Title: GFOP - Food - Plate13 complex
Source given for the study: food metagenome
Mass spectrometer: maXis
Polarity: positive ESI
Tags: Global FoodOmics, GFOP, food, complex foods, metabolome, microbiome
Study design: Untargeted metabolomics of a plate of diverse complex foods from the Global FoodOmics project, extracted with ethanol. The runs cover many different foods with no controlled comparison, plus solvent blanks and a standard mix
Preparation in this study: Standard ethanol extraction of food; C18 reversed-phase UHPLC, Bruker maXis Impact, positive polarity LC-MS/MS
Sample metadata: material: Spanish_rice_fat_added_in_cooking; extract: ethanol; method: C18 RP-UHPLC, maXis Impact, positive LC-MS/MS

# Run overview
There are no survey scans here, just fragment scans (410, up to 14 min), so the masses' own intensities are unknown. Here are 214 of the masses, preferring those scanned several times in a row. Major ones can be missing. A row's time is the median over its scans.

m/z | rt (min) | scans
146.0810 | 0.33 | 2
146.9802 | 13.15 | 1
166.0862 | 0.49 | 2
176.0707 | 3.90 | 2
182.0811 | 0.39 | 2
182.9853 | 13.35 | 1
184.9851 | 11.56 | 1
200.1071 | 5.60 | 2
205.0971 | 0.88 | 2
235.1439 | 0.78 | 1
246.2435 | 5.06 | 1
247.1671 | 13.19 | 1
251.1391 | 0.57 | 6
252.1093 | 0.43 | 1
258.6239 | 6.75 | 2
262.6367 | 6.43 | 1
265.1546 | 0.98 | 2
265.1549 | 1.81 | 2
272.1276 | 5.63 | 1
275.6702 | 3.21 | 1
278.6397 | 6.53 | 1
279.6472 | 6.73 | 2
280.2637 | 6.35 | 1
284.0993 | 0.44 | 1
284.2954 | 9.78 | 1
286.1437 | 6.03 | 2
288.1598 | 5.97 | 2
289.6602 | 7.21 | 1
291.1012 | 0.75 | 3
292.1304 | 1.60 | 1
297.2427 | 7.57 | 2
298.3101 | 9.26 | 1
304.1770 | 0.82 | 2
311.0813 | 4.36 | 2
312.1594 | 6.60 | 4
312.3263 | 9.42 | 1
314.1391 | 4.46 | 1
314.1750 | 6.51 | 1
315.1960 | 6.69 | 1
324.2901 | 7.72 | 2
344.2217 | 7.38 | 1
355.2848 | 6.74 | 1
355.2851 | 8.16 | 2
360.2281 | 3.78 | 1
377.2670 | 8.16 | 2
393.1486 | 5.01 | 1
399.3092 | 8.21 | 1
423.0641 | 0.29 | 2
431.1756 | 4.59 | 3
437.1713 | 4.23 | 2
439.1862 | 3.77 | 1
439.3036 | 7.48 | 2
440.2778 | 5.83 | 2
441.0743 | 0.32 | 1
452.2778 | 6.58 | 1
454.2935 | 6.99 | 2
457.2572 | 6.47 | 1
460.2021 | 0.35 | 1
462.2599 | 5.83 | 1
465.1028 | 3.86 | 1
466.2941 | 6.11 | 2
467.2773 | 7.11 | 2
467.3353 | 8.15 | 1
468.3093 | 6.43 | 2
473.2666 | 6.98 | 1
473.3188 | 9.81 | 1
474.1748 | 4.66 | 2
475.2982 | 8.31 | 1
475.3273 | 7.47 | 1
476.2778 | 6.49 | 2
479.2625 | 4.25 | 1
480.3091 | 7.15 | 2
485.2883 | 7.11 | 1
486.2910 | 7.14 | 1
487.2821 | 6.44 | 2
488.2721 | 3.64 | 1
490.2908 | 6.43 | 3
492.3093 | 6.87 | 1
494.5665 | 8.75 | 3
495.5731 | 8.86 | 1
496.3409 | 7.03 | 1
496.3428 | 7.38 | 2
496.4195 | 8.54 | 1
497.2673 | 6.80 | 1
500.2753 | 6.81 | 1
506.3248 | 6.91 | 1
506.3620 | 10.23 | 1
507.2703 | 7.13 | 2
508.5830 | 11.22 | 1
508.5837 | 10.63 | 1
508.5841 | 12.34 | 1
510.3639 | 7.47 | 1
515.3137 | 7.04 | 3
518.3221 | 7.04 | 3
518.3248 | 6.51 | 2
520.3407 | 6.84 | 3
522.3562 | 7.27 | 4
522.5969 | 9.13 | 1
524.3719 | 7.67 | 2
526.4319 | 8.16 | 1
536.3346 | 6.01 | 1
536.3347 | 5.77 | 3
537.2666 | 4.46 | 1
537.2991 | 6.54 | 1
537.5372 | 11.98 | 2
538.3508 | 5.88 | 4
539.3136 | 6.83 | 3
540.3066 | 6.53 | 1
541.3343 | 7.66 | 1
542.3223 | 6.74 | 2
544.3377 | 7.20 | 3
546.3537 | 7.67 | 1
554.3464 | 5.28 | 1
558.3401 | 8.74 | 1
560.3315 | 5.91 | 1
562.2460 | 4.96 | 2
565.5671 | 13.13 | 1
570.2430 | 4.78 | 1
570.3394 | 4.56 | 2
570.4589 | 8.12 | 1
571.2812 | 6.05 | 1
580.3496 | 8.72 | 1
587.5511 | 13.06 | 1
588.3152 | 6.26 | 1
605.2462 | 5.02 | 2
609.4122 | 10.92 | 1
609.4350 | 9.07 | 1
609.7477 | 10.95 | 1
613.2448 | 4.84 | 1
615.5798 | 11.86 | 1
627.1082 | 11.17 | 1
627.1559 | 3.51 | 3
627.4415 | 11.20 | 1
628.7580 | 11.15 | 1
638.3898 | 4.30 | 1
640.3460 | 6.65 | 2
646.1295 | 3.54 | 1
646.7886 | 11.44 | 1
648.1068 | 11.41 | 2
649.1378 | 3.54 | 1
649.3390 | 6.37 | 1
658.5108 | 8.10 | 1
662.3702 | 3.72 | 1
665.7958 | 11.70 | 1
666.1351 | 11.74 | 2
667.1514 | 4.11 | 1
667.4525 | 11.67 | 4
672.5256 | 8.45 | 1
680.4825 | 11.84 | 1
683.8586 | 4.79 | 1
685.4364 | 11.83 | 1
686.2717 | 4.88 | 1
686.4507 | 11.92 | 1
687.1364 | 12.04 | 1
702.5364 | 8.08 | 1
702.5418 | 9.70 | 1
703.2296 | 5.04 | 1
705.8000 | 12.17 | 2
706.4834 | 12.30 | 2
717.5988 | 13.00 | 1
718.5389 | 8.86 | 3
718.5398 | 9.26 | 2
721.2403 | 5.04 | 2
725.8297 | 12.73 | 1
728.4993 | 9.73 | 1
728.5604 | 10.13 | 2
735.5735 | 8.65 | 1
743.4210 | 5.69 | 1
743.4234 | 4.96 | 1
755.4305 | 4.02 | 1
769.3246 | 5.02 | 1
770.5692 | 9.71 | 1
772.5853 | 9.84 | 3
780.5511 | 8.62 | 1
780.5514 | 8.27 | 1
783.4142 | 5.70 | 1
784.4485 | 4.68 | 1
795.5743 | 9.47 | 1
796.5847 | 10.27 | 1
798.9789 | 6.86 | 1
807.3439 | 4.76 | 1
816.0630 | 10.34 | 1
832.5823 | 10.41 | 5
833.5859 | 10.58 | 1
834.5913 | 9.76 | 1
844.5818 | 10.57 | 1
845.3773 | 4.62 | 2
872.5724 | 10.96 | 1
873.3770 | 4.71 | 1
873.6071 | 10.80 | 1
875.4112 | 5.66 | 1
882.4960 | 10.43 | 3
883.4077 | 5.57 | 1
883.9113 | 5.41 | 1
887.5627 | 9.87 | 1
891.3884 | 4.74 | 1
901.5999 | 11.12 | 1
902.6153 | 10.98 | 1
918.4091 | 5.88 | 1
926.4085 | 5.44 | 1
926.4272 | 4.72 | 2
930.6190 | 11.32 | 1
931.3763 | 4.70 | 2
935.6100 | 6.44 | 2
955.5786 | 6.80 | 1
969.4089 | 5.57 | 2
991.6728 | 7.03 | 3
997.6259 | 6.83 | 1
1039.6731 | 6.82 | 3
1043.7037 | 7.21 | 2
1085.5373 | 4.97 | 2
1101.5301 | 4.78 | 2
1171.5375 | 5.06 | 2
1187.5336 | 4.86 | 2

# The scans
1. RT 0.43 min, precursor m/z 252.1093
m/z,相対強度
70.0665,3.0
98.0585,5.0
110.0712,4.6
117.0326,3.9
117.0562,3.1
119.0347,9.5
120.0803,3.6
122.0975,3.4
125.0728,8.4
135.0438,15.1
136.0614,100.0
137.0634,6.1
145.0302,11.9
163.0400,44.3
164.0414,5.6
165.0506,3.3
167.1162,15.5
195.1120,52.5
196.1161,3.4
[M+H]+ of C10H13N5O3; a weak lead is Deoxyadenosine, Nc1ncnc2c1ncn2C1CC(O)C(CO)O1 or something close to it.
Candidates for C10H13N5O3 [M+H]+, with the chance of each:
- Deoxyadenosine, Nc1ncnc2c1ncn2C1CC(O)C(CO)O1 39%
- 5'-deoxyadenosine, CC1OC(n2cnc3c(N)ncnc32)C(O)C1O 6%
- cordycepin, Nc1ncnc2c1ncn2C1OC(CO)CC1O 5%
- other 50%
Peak formulas, by exact mass:
- 110.0712 = C5H8N3+
- 119.0347 = C5H3N4+
- 136.0614 = C5H6N5+
- 167.1162 = C7H13N5+•
- 195.1120 = C8H13N5O+•

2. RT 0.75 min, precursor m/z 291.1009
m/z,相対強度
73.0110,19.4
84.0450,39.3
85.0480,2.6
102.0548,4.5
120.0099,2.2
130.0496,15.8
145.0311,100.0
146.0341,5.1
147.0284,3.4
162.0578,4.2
Glutamyl-S-allylcysteine, C11H18N2O5S, [M+H]+, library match (level 2). SMILES C=CCSCC(NC(=O)CCC(N)C(=O)O)C(=O)O. Class: Organic acids and derivatives > Carboxylic acids and derivatives.
Peak formulas, by exact mass:
- 73.0110 = C3H5S+
- 84.0450 = C4H6NO+
- 130.0496 = C5H8NO3+
- 145.0311 = C6H9O2S+
- 162.0578 = C6H12NO2S+

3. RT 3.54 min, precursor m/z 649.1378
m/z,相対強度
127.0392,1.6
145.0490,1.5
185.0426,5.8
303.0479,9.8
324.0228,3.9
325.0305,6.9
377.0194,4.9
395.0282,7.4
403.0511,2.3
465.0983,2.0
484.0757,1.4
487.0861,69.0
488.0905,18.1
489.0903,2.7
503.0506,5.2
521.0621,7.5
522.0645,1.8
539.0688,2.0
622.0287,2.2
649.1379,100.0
[M+Na]+ of C27H30O17; a weak lead is q-Gal-glu, O=c1c(OC2OC(CO)C(O)C(O)C2O)c(-c2ccc(O)c(O)c2)oc2cc(OC3OC(CO)C(O)C(O)C3O)cc(O)c12 or something close to it.
Candidates for C27H30O17 [M+Na]+, with the chance of each:
- q-Gal-glu, O=c1c(OC2OC(CO)C(O)C(O)C2O)c(-c2ccc(O)c(O)c2)oc2cc(OC3OC(CO)C(O)C(O)C3O)cc(O)c12 10%
- other 90%
Peak formulas, by exact mass:
- 185.0426 = C6H10NaO5+
- 303.0479 = C13H12NaO7+
- 325.0305 = C15H10NaO7+
- 649.1379 = C27H30NaO17+ (precursor)

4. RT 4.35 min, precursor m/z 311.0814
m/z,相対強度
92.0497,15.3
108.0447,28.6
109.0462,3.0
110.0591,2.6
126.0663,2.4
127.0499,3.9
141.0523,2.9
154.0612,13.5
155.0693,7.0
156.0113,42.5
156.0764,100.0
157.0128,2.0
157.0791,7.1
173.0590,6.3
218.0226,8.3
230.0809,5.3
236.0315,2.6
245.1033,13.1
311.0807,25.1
[M+H]+ of C12H14N4O4S, probably Sulfadimethoxine, COc1cc(NS(=O)(=O)c2ccc(N)cc2)nc(OC)n1. Likely class: Benzene and substituted derivatives.
Candidates for C12H14N4O4S [M+H]+, with the chance of each:
- Sulfadimethoxine, COc1cc(NS(=O)(=O)c2ccc(N)cc2)nc(OC)n1 79%
- sulphamoprine, COc1cc(OC)nc(NS(=O)(=O)c2ccc(N)cc2)n1 9%
- Sulfadoxine, COc1ncnc(NS(=O)(=O)c2ccc(N)cc2)c1OC 5%
- other 7%
Peak formulas, by exact mass:
- 92.0497 = C6H6N+
- 108.0447 = C6H6NO+
- 154.0612 = C6H8N3O2+
- 155.0693 = C8H11O3+
- 156.0113 = C6H6NO2S+
- 156.0764 = C6H10N3O2+
- 218.0226 = C6H8N3O4S+ (loss of C6H7N)
- 245.1033 = C12H13N4O2+ (loss of H2O2S)
- 311.0807 = C12H15N4O4S+ (precursor)

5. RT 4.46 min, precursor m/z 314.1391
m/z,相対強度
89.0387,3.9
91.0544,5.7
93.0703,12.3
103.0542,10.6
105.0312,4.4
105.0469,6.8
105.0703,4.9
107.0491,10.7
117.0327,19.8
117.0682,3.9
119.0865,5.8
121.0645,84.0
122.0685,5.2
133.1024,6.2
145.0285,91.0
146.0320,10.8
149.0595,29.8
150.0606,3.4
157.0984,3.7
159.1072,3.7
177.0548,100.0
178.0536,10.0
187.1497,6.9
Neutral formula C18H19NO4 ([M+H]+); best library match feruloyltyramine, SMILES COc1cc(C=CC(=O)NCCc2ccc(O)cc2)ccc1O. Class: Benzenoids > Phenols.
Peak formulas, by exact mass:
- 89.0387 = C7H5+
- 91.0544 = C7H7+ benzyl/tropylium
- 93.0703 = C7H9+
- 103.0542 = C8H7+
- 117.0327 = C8H5O+
- 121.0645 = C8H9O+
- 145.0285 = C9H5O2+
- 149.0595 = C9H9O2+
- 177.0548 = C10H9O3+ feruloyl acylium

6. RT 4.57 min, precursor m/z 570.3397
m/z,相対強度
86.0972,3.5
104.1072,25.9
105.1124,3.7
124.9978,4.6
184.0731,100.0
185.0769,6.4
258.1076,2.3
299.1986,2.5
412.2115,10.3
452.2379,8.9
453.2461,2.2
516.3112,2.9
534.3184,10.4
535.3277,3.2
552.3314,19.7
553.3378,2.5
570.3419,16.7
Tentatively the lipid LPC 18:1;O3 (C26H52NO10P, [M+H]+).
Peak formulas, by exact mass:
- 104.1072 = C5H14NO+
- 184.0731 = C5H15NO4P+
- 534.3184 = C26H49NO8P+ (loss of 2 H2O)
- 552.3314 = C26H51NO9P+ (loss of H2O)
- 570.3419 = C26H53NO10P+ (precursor)

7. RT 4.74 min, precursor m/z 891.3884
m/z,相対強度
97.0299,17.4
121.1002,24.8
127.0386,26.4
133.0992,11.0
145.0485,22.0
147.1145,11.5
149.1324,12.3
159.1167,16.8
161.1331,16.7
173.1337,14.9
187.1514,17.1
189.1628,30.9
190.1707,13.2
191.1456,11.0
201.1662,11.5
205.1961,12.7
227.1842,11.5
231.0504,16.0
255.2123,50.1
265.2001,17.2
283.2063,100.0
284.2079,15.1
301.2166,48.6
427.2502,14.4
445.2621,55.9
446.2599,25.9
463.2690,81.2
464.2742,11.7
[M+H]+ of C41H62O21; a weak lead is C=C1CC23CCC4C(C)(C(=O)OC5OC(COC(=O)CC(=O)O)C(O)C(O)C5O)CCCC4(C)C2CCC1(OC1OC(CO)C(O)C(O)C1OC1OC(CO)C(O)C(O)C1O)C3 or something close to it. Likely class: Prenol lipids.
Candidates for C41H62O21 [M+H]+, with the chance of each:
- C=C1CC23CCC4C(C)(C(=O)OC5OC(COC(=O)CC(=O)O)C(O)C(O)C5O)CCCC4(C)C2CCC1(OC1OC(CO)C(O)C(O)C1OC1OC(CO)C(O)C(O)C1O)C3 17%
- C=C1CC23CCC4C(C)(C(=O)OC5OC(CO)C(O)C(O)C5O)CCCC4(C)C2CCC1(OC1OC(CO)C(O)C(O)C1OC1OC(COC(=O)CC(=O)O)C(O)C(O)C1O)C3 8%
- other 75%
Peak formulas, by exact mass:
- 121.1002 = C9H13+
- 127.0386 = C6H7O3+
- 145.0485 = C6H9O4+
- 149.1324 = C11H17+
- 159.1167 = C12H15+
- 161.1331 = C12H17+
- 189.1628 = C14H21+
- 190.1707 = C14H22+•
- 231.0504 = C9H11O7+
- 265.2001 = C13H29O5+
- 283.2063 = C20H27O+
- 301.2166 = C20H29O2+
- 445.2621 = C19H41O11+
- 446.2599 = C33H34O+•
- 463.2690 = C26H39O7+

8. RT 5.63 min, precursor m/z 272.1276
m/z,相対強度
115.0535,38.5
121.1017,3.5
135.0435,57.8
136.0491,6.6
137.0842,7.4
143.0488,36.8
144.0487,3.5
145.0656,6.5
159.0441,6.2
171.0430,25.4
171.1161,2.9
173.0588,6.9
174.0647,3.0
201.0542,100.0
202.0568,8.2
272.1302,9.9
[M+H]+, C16H17NO3, O=C(C=CC=Cc1ccc2c(c1)OCO2)N1CCCC1, Piperyline [level 2]. (Organoheterocyclic compounds > Benzodioxoles).
Peak formulas, by exact mass:
- 115.0535 = C9H7+
- 135.0435 = C8H7O2+
- 143.0488 = C10H7O+
- 145.0656 = C10H9O+
- 159.0441 = C10H7O2+
- 171.0430 = C11H7O2+
- 173.0588 = C11H9O2+ (loss of C5H9NO)
- 201.0542 = C12H9O3+ (loss of C4H9N)
- 272.1302 = C16H18NO3+ (precursor)

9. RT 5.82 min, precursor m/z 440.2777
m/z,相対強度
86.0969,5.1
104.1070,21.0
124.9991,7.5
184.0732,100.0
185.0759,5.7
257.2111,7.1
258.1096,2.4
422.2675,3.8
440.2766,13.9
LPC 12:0, C20H42NO7P, [M+H]+; lysophosphatidylcholine by its class-specific fragments.
Peak formulas, by exact mass:
- 86.0969 = C5H12N+
- 104.1070 = C5H14NO+
- 124.9991 = C2H6O4P+
- 184.0732 = C5H15NO4P+
- 257.2111 = C15H29O3+
- 440.2766 = C20H43NO7P+ (precursor)

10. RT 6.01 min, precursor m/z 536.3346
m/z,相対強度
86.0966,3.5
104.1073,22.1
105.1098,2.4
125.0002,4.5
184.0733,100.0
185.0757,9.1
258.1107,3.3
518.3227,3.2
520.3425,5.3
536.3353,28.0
Tentatively the lipid LPC 18:2;O (C26H50NO8P, [M+H]+).
Peak formulas, by exact mass:
- 104.1073 = C5H14NO+
- 125.0002 = C2H6O4P+
- 184.0733 = C5H15NO4P+
- 536.3353 = C26H51NO8P+ (precursor)

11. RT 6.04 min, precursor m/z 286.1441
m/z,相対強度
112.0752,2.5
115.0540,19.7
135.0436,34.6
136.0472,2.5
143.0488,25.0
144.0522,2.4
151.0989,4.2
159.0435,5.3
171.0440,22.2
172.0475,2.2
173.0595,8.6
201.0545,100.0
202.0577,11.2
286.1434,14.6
[M+H]+, C17H19NO3, O=C(C=CC=Cc1ccc2c(c1)OCO2)N1CCCCC1, Piperine [level 2] Isomers are not excluded.
Peak formulas, by exact mass:
- 112.0752 = C6H10NO+
- 115.0540 = C9H7+
- 135.0436 = C8H7O2+
- 143.0488 = C10H7O+
- 159.0435 = C10H7O2+
- 171.0440 = C11H7O2+
- 173.0595 = C11H9O2+
- 201.0545 = C12H9O3+ (loss of C5H11N)
- 286.1434 = C17H20NO3+ (precursor)

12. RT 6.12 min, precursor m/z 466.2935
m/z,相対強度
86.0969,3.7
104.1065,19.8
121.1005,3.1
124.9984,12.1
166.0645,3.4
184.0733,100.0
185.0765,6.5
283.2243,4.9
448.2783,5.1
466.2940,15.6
LPC 14:1, C22H44NO7P, [M+H]+; lysophosphatidylcholine by its class-specific fragments. The chain is known only by its carbons and double bonds.
Peak formulas, by exact mass:
- 104.1065 = C5H14NO+
- 184.0733 = C5H15NO4P+
- 466.2940 = C22H45NO7P+ (precursor)

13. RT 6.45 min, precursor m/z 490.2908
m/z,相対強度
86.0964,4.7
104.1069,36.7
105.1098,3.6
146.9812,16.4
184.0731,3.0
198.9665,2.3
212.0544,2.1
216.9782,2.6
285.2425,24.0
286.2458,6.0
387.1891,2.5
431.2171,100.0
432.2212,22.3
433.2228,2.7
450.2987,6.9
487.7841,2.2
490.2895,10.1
Tentative: LPC 14:0 (C22H46NO7P, [M+Na]+). The spectrum gives chain length, not branching or attachment site.
Peak formulas, by exact mass:
- 86.0964 = C5H12N+
- 104.1069 = C5H14NO+
- 146.9812 = C2H5NaO4P+
- 285.2425 = C17H33O3+
- 387.1891 = C17H33NaO6P+
- 431.2171 = C19H37NaO7P+ (loss of C3H9N)
- 490.2895 = C22H46NNaO7P+ (precursor)

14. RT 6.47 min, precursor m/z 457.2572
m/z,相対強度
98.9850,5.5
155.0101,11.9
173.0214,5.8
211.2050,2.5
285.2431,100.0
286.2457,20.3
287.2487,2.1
Tentatively the lipid LPG 14:0 (C20H41O9P, [M+H]+).
Peak formulas, by exact mass:
- 98.9850 = H4O4P+
- 155.0101 = C3H8O5P+
- 173.0214 = C3H10O6P+
- 285.2431 = C17H33O3+

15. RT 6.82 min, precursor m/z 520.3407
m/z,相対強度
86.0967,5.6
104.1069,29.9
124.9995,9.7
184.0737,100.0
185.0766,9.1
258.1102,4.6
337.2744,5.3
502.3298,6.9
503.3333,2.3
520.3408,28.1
[M+H]+ of LPC 18:2, C26H50NO7P (rule-based lipid annotation). Double-bond position and branching are not determined.
Peak formulas, by exact mass:
- 86.0967 = C5H12N+
- 104.1069 = C5H14NO+
- 124.9995 = C2H6O4P+
- 184.0737 = C5H15NO4P+
- 258.1102 = C8H21NO6P+
- 337.2744 = C21H37O3+
- 502.3298 = C26H49NO6P+ (loss of H2O)
- 520.3408 = C26H51NO7P+ (precursor)

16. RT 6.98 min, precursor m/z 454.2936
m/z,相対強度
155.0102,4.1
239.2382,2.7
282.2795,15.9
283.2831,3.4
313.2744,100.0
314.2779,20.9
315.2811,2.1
lysophosphatidylethanolamine; LPE 16:0; C21H44NO7P; [M+H]+.
Peak formulas, by exact mass:
- 155.0102 = C3H8O5P+
- 282.2795 = C18H36NO+
- 313.2744 = C19H37O3+

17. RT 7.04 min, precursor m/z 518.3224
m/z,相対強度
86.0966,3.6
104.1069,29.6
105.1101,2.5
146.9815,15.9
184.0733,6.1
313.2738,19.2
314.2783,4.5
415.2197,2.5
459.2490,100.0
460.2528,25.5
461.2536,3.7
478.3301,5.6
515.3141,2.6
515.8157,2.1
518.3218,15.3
Level 3: C24H50NO7P | [M+Na]+ | LPC 16:0 or isomer. Branching and the place of the chain on the backbone are not determined.
Peak formulas, by exact mass:
- 86.0966 = C5H12N+
- 104.1069 = C5H14NO+
- 146.9815 = C2H5NaO4P+
- 313.2738 = C19H37O3+
- 415.2197 = C19H37NaO6P+
- 459.2490 = C21H41NaO7P+ (loss of C3H9N)

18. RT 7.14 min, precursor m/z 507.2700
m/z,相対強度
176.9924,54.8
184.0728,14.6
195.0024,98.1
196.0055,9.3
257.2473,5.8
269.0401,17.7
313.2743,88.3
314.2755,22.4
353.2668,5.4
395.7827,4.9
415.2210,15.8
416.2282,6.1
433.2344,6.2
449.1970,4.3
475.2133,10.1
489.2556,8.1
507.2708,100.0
Probably LPG 16:0, C22H45O9P, as [M+Na]+.
Peak formulas, by exact mass:
- 176.9924 = C3H7NaO5P+
- 195.0024 = C3H9NaO6P+
- 257.2473 = C16H33O2+
- 269.0401 = C6H15NaO8P+
- 313.2743 = C19H37O3+
- 415.2210 = C19H37NaO6P+ (loss of C3H8O3)
- 433.2344 = C21H38O7P+
- 507.2708 = C22H45NaO9P+ (precursor)

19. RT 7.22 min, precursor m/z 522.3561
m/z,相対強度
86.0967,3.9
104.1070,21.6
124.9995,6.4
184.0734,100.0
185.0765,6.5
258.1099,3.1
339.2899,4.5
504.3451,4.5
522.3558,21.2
Fragments are those of a lysophosphatidylcholine. Mass fits LPC 18:1, C26H52NO7P, as [M+H]+.
Peak formulas, by exact mass:
- 104.1070 = C5H14NO+
- 124.9995 = C2H6O4P+
- 184.0734 = C5H15NO4P+
- 339.2899 = C21H39O3+
- 504.3451 = C26H51NO6P+ (loss of H2O)
- 522.3558 = C26H53NO7P+ (precursor)

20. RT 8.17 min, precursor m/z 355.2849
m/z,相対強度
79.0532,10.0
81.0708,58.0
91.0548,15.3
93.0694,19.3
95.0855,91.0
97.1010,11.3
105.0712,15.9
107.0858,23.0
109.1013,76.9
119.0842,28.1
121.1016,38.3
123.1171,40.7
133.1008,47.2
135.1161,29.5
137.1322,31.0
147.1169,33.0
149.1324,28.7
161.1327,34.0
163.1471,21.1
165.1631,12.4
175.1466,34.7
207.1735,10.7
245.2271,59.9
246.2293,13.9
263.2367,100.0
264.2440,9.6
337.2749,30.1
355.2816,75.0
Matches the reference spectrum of MG 18:2: C21H38O4, ion [M+H]+.
Peak formulas, by exact mass:
- 79.0532 = C6H7+
- 91.0548 = C7H7+
- 93.0694 = C7H9+
- 95.0855 = C7H11+
- 97.1010 = C7H13+
- 107.0858 = C8H11+
- 109.1013 = C8H13+
- 121.1016 = C9H13+
- 123.1171 = C9H15+
- 133.1008 = C10H13+
- 135.1161 = C10H15+
- 137.1322 = C10H17+
- 147.1169 = C11H15+
- 149.1324 = C11H17+
- 161.1327 = C12H17+
- 163.1471 = C12H19+
- 165.1631 = C12H21+
- 207.1735 = C14H23O+
- 245.2271 = C18H29+
- 263.2367 = C18H31O+ (loss of C3H8O3)
- 337.2749 = C21H37O3+ (loss of H2O)
- 355.2816 = C21H39O4+ (precursor)

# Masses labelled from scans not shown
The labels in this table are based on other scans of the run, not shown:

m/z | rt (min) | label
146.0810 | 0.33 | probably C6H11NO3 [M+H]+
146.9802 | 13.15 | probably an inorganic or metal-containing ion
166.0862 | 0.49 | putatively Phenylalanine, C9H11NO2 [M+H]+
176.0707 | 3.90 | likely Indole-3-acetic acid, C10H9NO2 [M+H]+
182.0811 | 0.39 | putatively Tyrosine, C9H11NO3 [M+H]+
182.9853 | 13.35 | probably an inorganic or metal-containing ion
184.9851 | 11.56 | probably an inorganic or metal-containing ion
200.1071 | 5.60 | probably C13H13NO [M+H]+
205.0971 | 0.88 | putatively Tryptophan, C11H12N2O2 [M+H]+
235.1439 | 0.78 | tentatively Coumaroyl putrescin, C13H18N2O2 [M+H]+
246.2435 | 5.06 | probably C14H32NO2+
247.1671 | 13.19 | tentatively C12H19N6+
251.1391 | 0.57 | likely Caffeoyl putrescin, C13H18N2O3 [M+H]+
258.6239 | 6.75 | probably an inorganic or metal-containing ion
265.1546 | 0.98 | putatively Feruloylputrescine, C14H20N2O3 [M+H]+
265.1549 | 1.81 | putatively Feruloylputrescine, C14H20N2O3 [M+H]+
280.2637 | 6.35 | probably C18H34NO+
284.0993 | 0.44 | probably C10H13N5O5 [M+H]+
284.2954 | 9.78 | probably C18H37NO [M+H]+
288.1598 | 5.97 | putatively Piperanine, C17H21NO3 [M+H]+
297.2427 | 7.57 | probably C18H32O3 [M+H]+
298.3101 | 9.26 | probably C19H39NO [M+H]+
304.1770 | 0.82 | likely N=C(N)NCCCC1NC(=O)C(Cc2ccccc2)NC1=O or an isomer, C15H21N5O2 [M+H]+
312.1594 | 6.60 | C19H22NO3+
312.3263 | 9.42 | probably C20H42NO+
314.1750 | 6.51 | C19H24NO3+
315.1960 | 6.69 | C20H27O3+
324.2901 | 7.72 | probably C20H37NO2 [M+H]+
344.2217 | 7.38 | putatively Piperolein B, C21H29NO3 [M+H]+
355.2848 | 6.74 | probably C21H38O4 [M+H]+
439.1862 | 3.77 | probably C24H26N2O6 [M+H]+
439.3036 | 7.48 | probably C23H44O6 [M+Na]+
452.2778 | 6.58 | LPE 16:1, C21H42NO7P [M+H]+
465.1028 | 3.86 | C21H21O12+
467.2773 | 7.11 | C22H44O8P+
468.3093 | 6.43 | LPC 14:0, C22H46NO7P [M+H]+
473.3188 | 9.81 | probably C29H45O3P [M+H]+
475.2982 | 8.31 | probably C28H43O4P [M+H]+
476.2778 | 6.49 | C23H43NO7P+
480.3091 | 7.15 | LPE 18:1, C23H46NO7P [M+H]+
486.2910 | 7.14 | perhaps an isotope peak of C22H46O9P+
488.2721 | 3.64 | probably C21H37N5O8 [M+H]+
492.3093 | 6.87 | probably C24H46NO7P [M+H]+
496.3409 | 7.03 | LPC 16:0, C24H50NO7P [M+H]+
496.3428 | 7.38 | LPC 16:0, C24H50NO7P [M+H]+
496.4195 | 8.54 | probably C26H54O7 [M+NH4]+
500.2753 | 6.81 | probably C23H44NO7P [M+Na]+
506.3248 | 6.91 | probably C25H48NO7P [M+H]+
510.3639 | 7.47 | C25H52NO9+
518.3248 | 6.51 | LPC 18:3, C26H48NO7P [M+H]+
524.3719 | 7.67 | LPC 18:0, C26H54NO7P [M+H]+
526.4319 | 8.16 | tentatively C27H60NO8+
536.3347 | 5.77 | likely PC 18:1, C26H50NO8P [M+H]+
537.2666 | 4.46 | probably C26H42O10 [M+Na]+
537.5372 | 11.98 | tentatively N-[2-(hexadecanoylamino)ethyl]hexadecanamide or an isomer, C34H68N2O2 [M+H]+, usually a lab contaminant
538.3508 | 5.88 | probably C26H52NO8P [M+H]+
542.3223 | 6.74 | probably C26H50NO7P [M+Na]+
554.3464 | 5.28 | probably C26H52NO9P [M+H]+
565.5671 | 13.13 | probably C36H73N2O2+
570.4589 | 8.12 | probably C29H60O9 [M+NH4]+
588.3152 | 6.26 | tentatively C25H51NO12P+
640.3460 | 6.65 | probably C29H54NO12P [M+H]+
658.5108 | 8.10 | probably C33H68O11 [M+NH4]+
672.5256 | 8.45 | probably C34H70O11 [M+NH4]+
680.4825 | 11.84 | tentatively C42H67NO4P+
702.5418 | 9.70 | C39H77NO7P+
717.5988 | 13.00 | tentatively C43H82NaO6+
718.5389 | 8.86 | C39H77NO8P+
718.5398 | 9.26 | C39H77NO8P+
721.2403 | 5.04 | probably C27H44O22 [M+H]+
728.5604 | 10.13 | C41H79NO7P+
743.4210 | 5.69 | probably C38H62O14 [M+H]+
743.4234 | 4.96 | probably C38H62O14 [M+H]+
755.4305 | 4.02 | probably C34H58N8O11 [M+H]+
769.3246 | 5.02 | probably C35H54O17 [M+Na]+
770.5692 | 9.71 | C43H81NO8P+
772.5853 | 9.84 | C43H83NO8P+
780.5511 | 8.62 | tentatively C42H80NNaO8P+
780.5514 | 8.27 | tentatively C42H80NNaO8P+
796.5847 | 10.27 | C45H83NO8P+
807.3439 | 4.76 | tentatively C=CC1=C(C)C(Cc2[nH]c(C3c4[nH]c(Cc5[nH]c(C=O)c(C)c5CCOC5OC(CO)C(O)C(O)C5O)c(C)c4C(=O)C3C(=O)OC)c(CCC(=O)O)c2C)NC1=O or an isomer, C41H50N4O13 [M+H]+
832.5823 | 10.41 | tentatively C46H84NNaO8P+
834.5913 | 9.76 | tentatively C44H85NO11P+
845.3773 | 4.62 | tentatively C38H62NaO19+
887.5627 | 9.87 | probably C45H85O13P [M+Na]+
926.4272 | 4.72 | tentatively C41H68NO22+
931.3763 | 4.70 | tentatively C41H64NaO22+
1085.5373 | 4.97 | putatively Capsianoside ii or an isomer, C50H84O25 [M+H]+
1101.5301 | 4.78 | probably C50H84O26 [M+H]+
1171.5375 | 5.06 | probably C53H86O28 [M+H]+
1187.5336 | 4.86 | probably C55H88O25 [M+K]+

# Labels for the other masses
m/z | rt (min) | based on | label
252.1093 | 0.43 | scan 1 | tentatively Deoxyadenosine or an isomer, C10H13N5O3 [M+H]+
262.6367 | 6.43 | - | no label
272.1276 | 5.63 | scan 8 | putatively Piperyline, C16H17NO3 [M+H]+
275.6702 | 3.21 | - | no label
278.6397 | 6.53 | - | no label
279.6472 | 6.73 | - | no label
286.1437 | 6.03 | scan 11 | putatively Piperine, C17H19NO3 [M+H]+
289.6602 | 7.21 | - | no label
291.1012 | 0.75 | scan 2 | putatively Glutamyl-S-allylcysteine, C11H18N2O5S [M+H]+
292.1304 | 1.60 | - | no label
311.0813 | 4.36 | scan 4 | likely Sulfadimethoxine, C12H14N4O4S [M+H]+, often an added standard
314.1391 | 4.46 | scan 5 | putatively feruloyltyramine, C18H19NO4 [M+H]+
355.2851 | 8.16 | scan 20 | putatively MG 18:2, C21H38O4 [M+H]+
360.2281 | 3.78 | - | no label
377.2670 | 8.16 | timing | probably [M+Na]+ of the molecule that gives 355.2851 (putatively MG 18:2)
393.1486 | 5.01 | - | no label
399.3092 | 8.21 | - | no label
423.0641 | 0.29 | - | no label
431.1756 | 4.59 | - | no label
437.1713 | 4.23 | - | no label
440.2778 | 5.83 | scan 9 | LPC 12:0, C20H42NO7P [M+H]+
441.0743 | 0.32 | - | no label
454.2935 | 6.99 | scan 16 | LPE 16:0, C21H44NO7P [M+H]+
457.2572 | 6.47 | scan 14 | tentatively LPG 14:0, C20H41O9P [M+H]+
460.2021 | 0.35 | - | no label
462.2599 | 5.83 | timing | probably [M+Na]+ of the molecule that gives 440.2778 (LPC 12:0)
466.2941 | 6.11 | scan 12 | LPC 14:1, C22H44NO7P [M+H]+
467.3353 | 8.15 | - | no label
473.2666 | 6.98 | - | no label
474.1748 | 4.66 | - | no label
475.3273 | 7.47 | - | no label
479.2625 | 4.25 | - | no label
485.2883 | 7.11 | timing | probably [M+H]+ of the molecule that gives 507.2703 (likely LPG 16:0)
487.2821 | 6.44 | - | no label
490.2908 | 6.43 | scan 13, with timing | probably [M+Na]+ of the molecule that gives 468.3093 (LPC 14:0)
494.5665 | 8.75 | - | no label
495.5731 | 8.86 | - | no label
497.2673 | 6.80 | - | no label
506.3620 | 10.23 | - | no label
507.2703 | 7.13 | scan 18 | likely LPG 16:0, C22H45O9P [M+Na]+
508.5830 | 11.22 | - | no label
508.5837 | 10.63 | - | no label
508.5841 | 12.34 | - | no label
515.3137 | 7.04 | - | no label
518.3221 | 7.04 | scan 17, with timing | probably [M+Na]+ of the molecule that gives 496.3409 (LPC 16:0)
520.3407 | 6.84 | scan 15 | LPC 18:2, C26H50NO7P [M+H]+
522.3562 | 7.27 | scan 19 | LPC 18:1, C26H52NO7P [M+H]+
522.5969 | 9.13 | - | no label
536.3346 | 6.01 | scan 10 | tentatively LPC 18:2;O, C26H50NO8P [M+H]+
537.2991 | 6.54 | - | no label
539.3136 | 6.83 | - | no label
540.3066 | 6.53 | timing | probably [M+Na]+ of the molecule that gives 518.3248 (LPC 18:3)
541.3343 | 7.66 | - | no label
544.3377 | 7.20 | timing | probably [M+Na]+ of the molecule that gives 522.3562 (LPC 18:1)
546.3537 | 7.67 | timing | probably [M+Na]+ of the molecule that gives 524.3719 (LPC 18:0)
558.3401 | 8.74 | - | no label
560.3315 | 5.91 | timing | probably [M+Na]+ of the molecule that gives 538.3508 (C26H52NO8P)
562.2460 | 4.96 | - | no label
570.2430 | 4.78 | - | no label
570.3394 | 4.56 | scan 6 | tentatively LPC 18:1;O3, C26H52NO10P [M+H]+
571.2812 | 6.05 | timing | probably [2M+H]+ of the molecule that gives 286.1437 (putatively Piperine)
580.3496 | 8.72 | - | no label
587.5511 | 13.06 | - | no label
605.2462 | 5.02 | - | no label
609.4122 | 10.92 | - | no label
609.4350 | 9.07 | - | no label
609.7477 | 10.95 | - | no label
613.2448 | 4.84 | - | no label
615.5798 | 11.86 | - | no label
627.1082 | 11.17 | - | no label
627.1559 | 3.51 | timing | probably [M+H]+ of the molecule that gives 649.1378 (tentatively q-Gal-glu or an isomer)
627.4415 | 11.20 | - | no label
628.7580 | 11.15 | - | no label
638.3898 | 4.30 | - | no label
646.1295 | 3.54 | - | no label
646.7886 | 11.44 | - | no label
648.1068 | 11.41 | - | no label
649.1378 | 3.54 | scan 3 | tentatively q-Gal-glu or an isomer, C27H30O17 [M+Na]+
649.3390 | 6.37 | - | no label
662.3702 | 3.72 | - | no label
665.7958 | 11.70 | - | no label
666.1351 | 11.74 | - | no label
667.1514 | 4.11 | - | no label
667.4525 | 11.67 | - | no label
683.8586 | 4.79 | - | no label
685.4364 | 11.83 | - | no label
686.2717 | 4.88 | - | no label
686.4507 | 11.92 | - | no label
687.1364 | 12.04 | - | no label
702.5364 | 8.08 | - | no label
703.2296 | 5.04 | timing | probably [M+H-H2O]+ of the molecule that gives 721.2403 (C27H44O22)
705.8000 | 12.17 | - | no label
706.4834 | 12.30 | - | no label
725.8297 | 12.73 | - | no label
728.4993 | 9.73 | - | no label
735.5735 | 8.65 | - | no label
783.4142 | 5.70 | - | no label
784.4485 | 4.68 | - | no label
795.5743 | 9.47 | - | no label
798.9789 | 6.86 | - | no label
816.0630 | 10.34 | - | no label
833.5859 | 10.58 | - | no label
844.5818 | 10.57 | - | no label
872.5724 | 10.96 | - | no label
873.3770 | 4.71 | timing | probably [M+H-H2O]+ of the molecule that gives 891.3884 (C41H62O21)
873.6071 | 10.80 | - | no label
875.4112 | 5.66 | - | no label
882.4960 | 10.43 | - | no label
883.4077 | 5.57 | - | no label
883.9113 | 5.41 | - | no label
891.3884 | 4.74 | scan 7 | tentatively C=C1CC23CCC4C(C)(C(=O)OC5OC(COC(=O)CC(=O)O)C(O)C(O)C5O)CCCC4(C)C2CCC1(OC1OC(CO)C(O)C(O)C1OC1OC(CO)C(O)C(O)C1O)C3 or an isomer, C41H62O21 [M+H]+
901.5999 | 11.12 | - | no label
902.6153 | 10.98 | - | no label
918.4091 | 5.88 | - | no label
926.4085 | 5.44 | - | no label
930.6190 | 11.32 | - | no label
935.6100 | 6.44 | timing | probably [2M+H]+ of the molecule that gives 468.3093 (LPC 14:0)
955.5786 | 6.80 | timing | probably [2M+H]+ of the molecule that gives 500.2753 (C23H44NO7P)
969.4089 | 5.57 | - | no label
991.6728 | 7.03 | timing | probably [2M+H]+ of the molecule that gives 496.3409 (LPC 16:0)
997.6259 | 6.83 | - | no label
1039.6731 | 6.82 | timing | probably [2M+H]+ of the molecule that gives 520.3407 (LPC 18:2)
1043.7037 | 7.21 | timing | probably [2M+H]+ of the molecule that gives 522.3562 (LPC 18:1)

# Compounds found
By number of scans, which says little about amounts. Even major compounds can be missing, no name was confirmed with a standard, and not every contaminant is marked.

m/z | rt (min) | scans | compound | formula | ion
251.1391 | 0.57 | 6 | likely Caffeoyl putrescin | C13H18N2O3 | [M+H]+
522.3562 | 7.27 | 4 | LPC 18:1 | C26H52NO7P | [M+H]+
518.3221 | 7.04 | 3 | LPC 16:0 | C24H50NO7P | probably [M+Na]+
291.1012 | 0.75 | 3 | putatively Glutamyl-S-allylcysteine | C11H18N2O5S | [M+H]+
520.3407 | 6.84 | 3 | LPC 18:2 | C26H50NO7P | [M+H]+
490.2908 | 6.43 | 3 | LPC 14:0 | C22H46NO7P | probably [M+Na]+
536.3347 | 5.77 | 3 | likely PC 18:1 | C26H50NO8P | [M+H]+
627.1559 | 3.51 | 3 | tentatively q-Gal-glu or an isomer | C27H30O17 | probably [M+H]+
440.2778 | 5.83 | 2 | LPC 12:0 | C20H42NO7P | [M+H]+
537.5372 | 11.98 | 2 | tentatively N-[2-(hexadecanoylamino)ethyl]hexadecanamide or an isomer, usually a lab contaminant | C34H68N2O2 | [M+H]+
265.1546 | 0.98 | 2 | putatively Feruloylputrescine | C14H20N2O3 | [M+H]+
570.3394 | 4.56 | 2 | tentatively LPC 18:1;O3 | C26H52NO10P | [M+H]+
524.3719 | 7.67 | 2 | LPC 18:0 | C26H54NO7P | [M+H]+
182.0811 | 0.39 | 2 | putatively Tyrosine | C9H11NO3 | [M+H]+
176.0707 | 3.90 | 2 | likely Indole-3-acetic acid | C10H9NO2 | [M+H]+
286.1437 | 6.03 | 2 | putatively Piperine | C17H19NO3 | [M+H]+
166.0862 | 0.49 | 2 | putatively Phenylalanine | C9H11NO2 | [M+H]+
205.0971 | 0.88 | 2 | putatively Tryptophan | C11H12N2O2 | [M+H]+
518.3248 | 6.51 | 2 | LPC 18:3 | C26H48NO7P | [M+H]+
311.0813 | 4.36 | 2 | likely Sulfadimethoxine, often an added standard | C12H14N4O4S | [M+H]+
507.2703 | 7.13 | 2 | likely LPG 16:0 | C22H45O9P | [M+Na]+
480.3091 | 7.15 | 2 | LPE 18:1 | C23H46NO7P | [M+H]+
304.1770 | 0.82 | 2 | likely N=C(N)NCCCC1NC(=O)C(Cc2ccccc2)NC1=O or an isomer | C15H21N5O2 | [M+H]+
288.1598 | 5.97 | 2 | putatively Piperanine | C17H21NO3 | [M+H]+
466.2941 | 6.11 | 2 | LPC 14:1 | C22H44NO7P | [M+H]+
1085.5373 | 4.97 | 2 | putatively Capsianoside ii or an isomer | C50H84O25 | [M+H]+
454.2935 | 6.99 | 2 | LPE 16:0 | C21H44NO7P | [M+H]+
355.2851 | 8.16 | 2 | putatively MG 18:2 | C21H38O4 | [M+H]+
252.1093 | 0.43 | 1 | tentatively Deoxyadenosine or an isomer | C10H13N5O3 | [M+H]+
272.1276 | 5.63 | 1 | putatively Piperyline | C16H17NO3 | [M+H]+
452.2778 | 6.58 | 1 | LPE 16:1 | C21H42NO7P | [M+H]+
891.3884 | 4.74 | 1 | tentatively C=C1CC23CCC4C(C)(C(=O)OC5OC(COC(=O)CC(=O)O)C(O)C(O)C5O)CCCC4(C)C2CCC1(OC1OC(CO)C(O)C(O)C1OC1OC(CO)C(O)C(O)C1O)C3 or an isomer | C41H62O21 | [M+H]+
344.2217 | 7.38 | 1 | putatively Piperolein B | C21H29NO3 | [M+H]+
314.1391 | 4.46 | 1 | putatively feruloyltyramine | C18H19NO4 | [M+H]+
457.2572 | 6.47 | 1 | tentatively LPG 14:0 | C20H41O9P | [M+H]+
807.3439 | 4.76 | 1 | tentatively C=CC1=C(C)C(Cc2[nH]c(C3c4[nH]c(Cc5[nH]c(C=O)c(C)c5CCOC5OC(CO)C(O)C(O)C5O)c(C)c4C(=O)C3C(=O)OC)c(CCC(=O)O)c2C)NC1=O or an isomer | C41H50N4O13 | [M+H]+
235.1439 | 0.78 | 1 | tentatively Coumaroyl putrescin | C13H18N2O2 | [M+H]+
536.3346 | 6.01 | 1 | tentatively LPC 18:2;O | C26H50NO8P | [M+H]+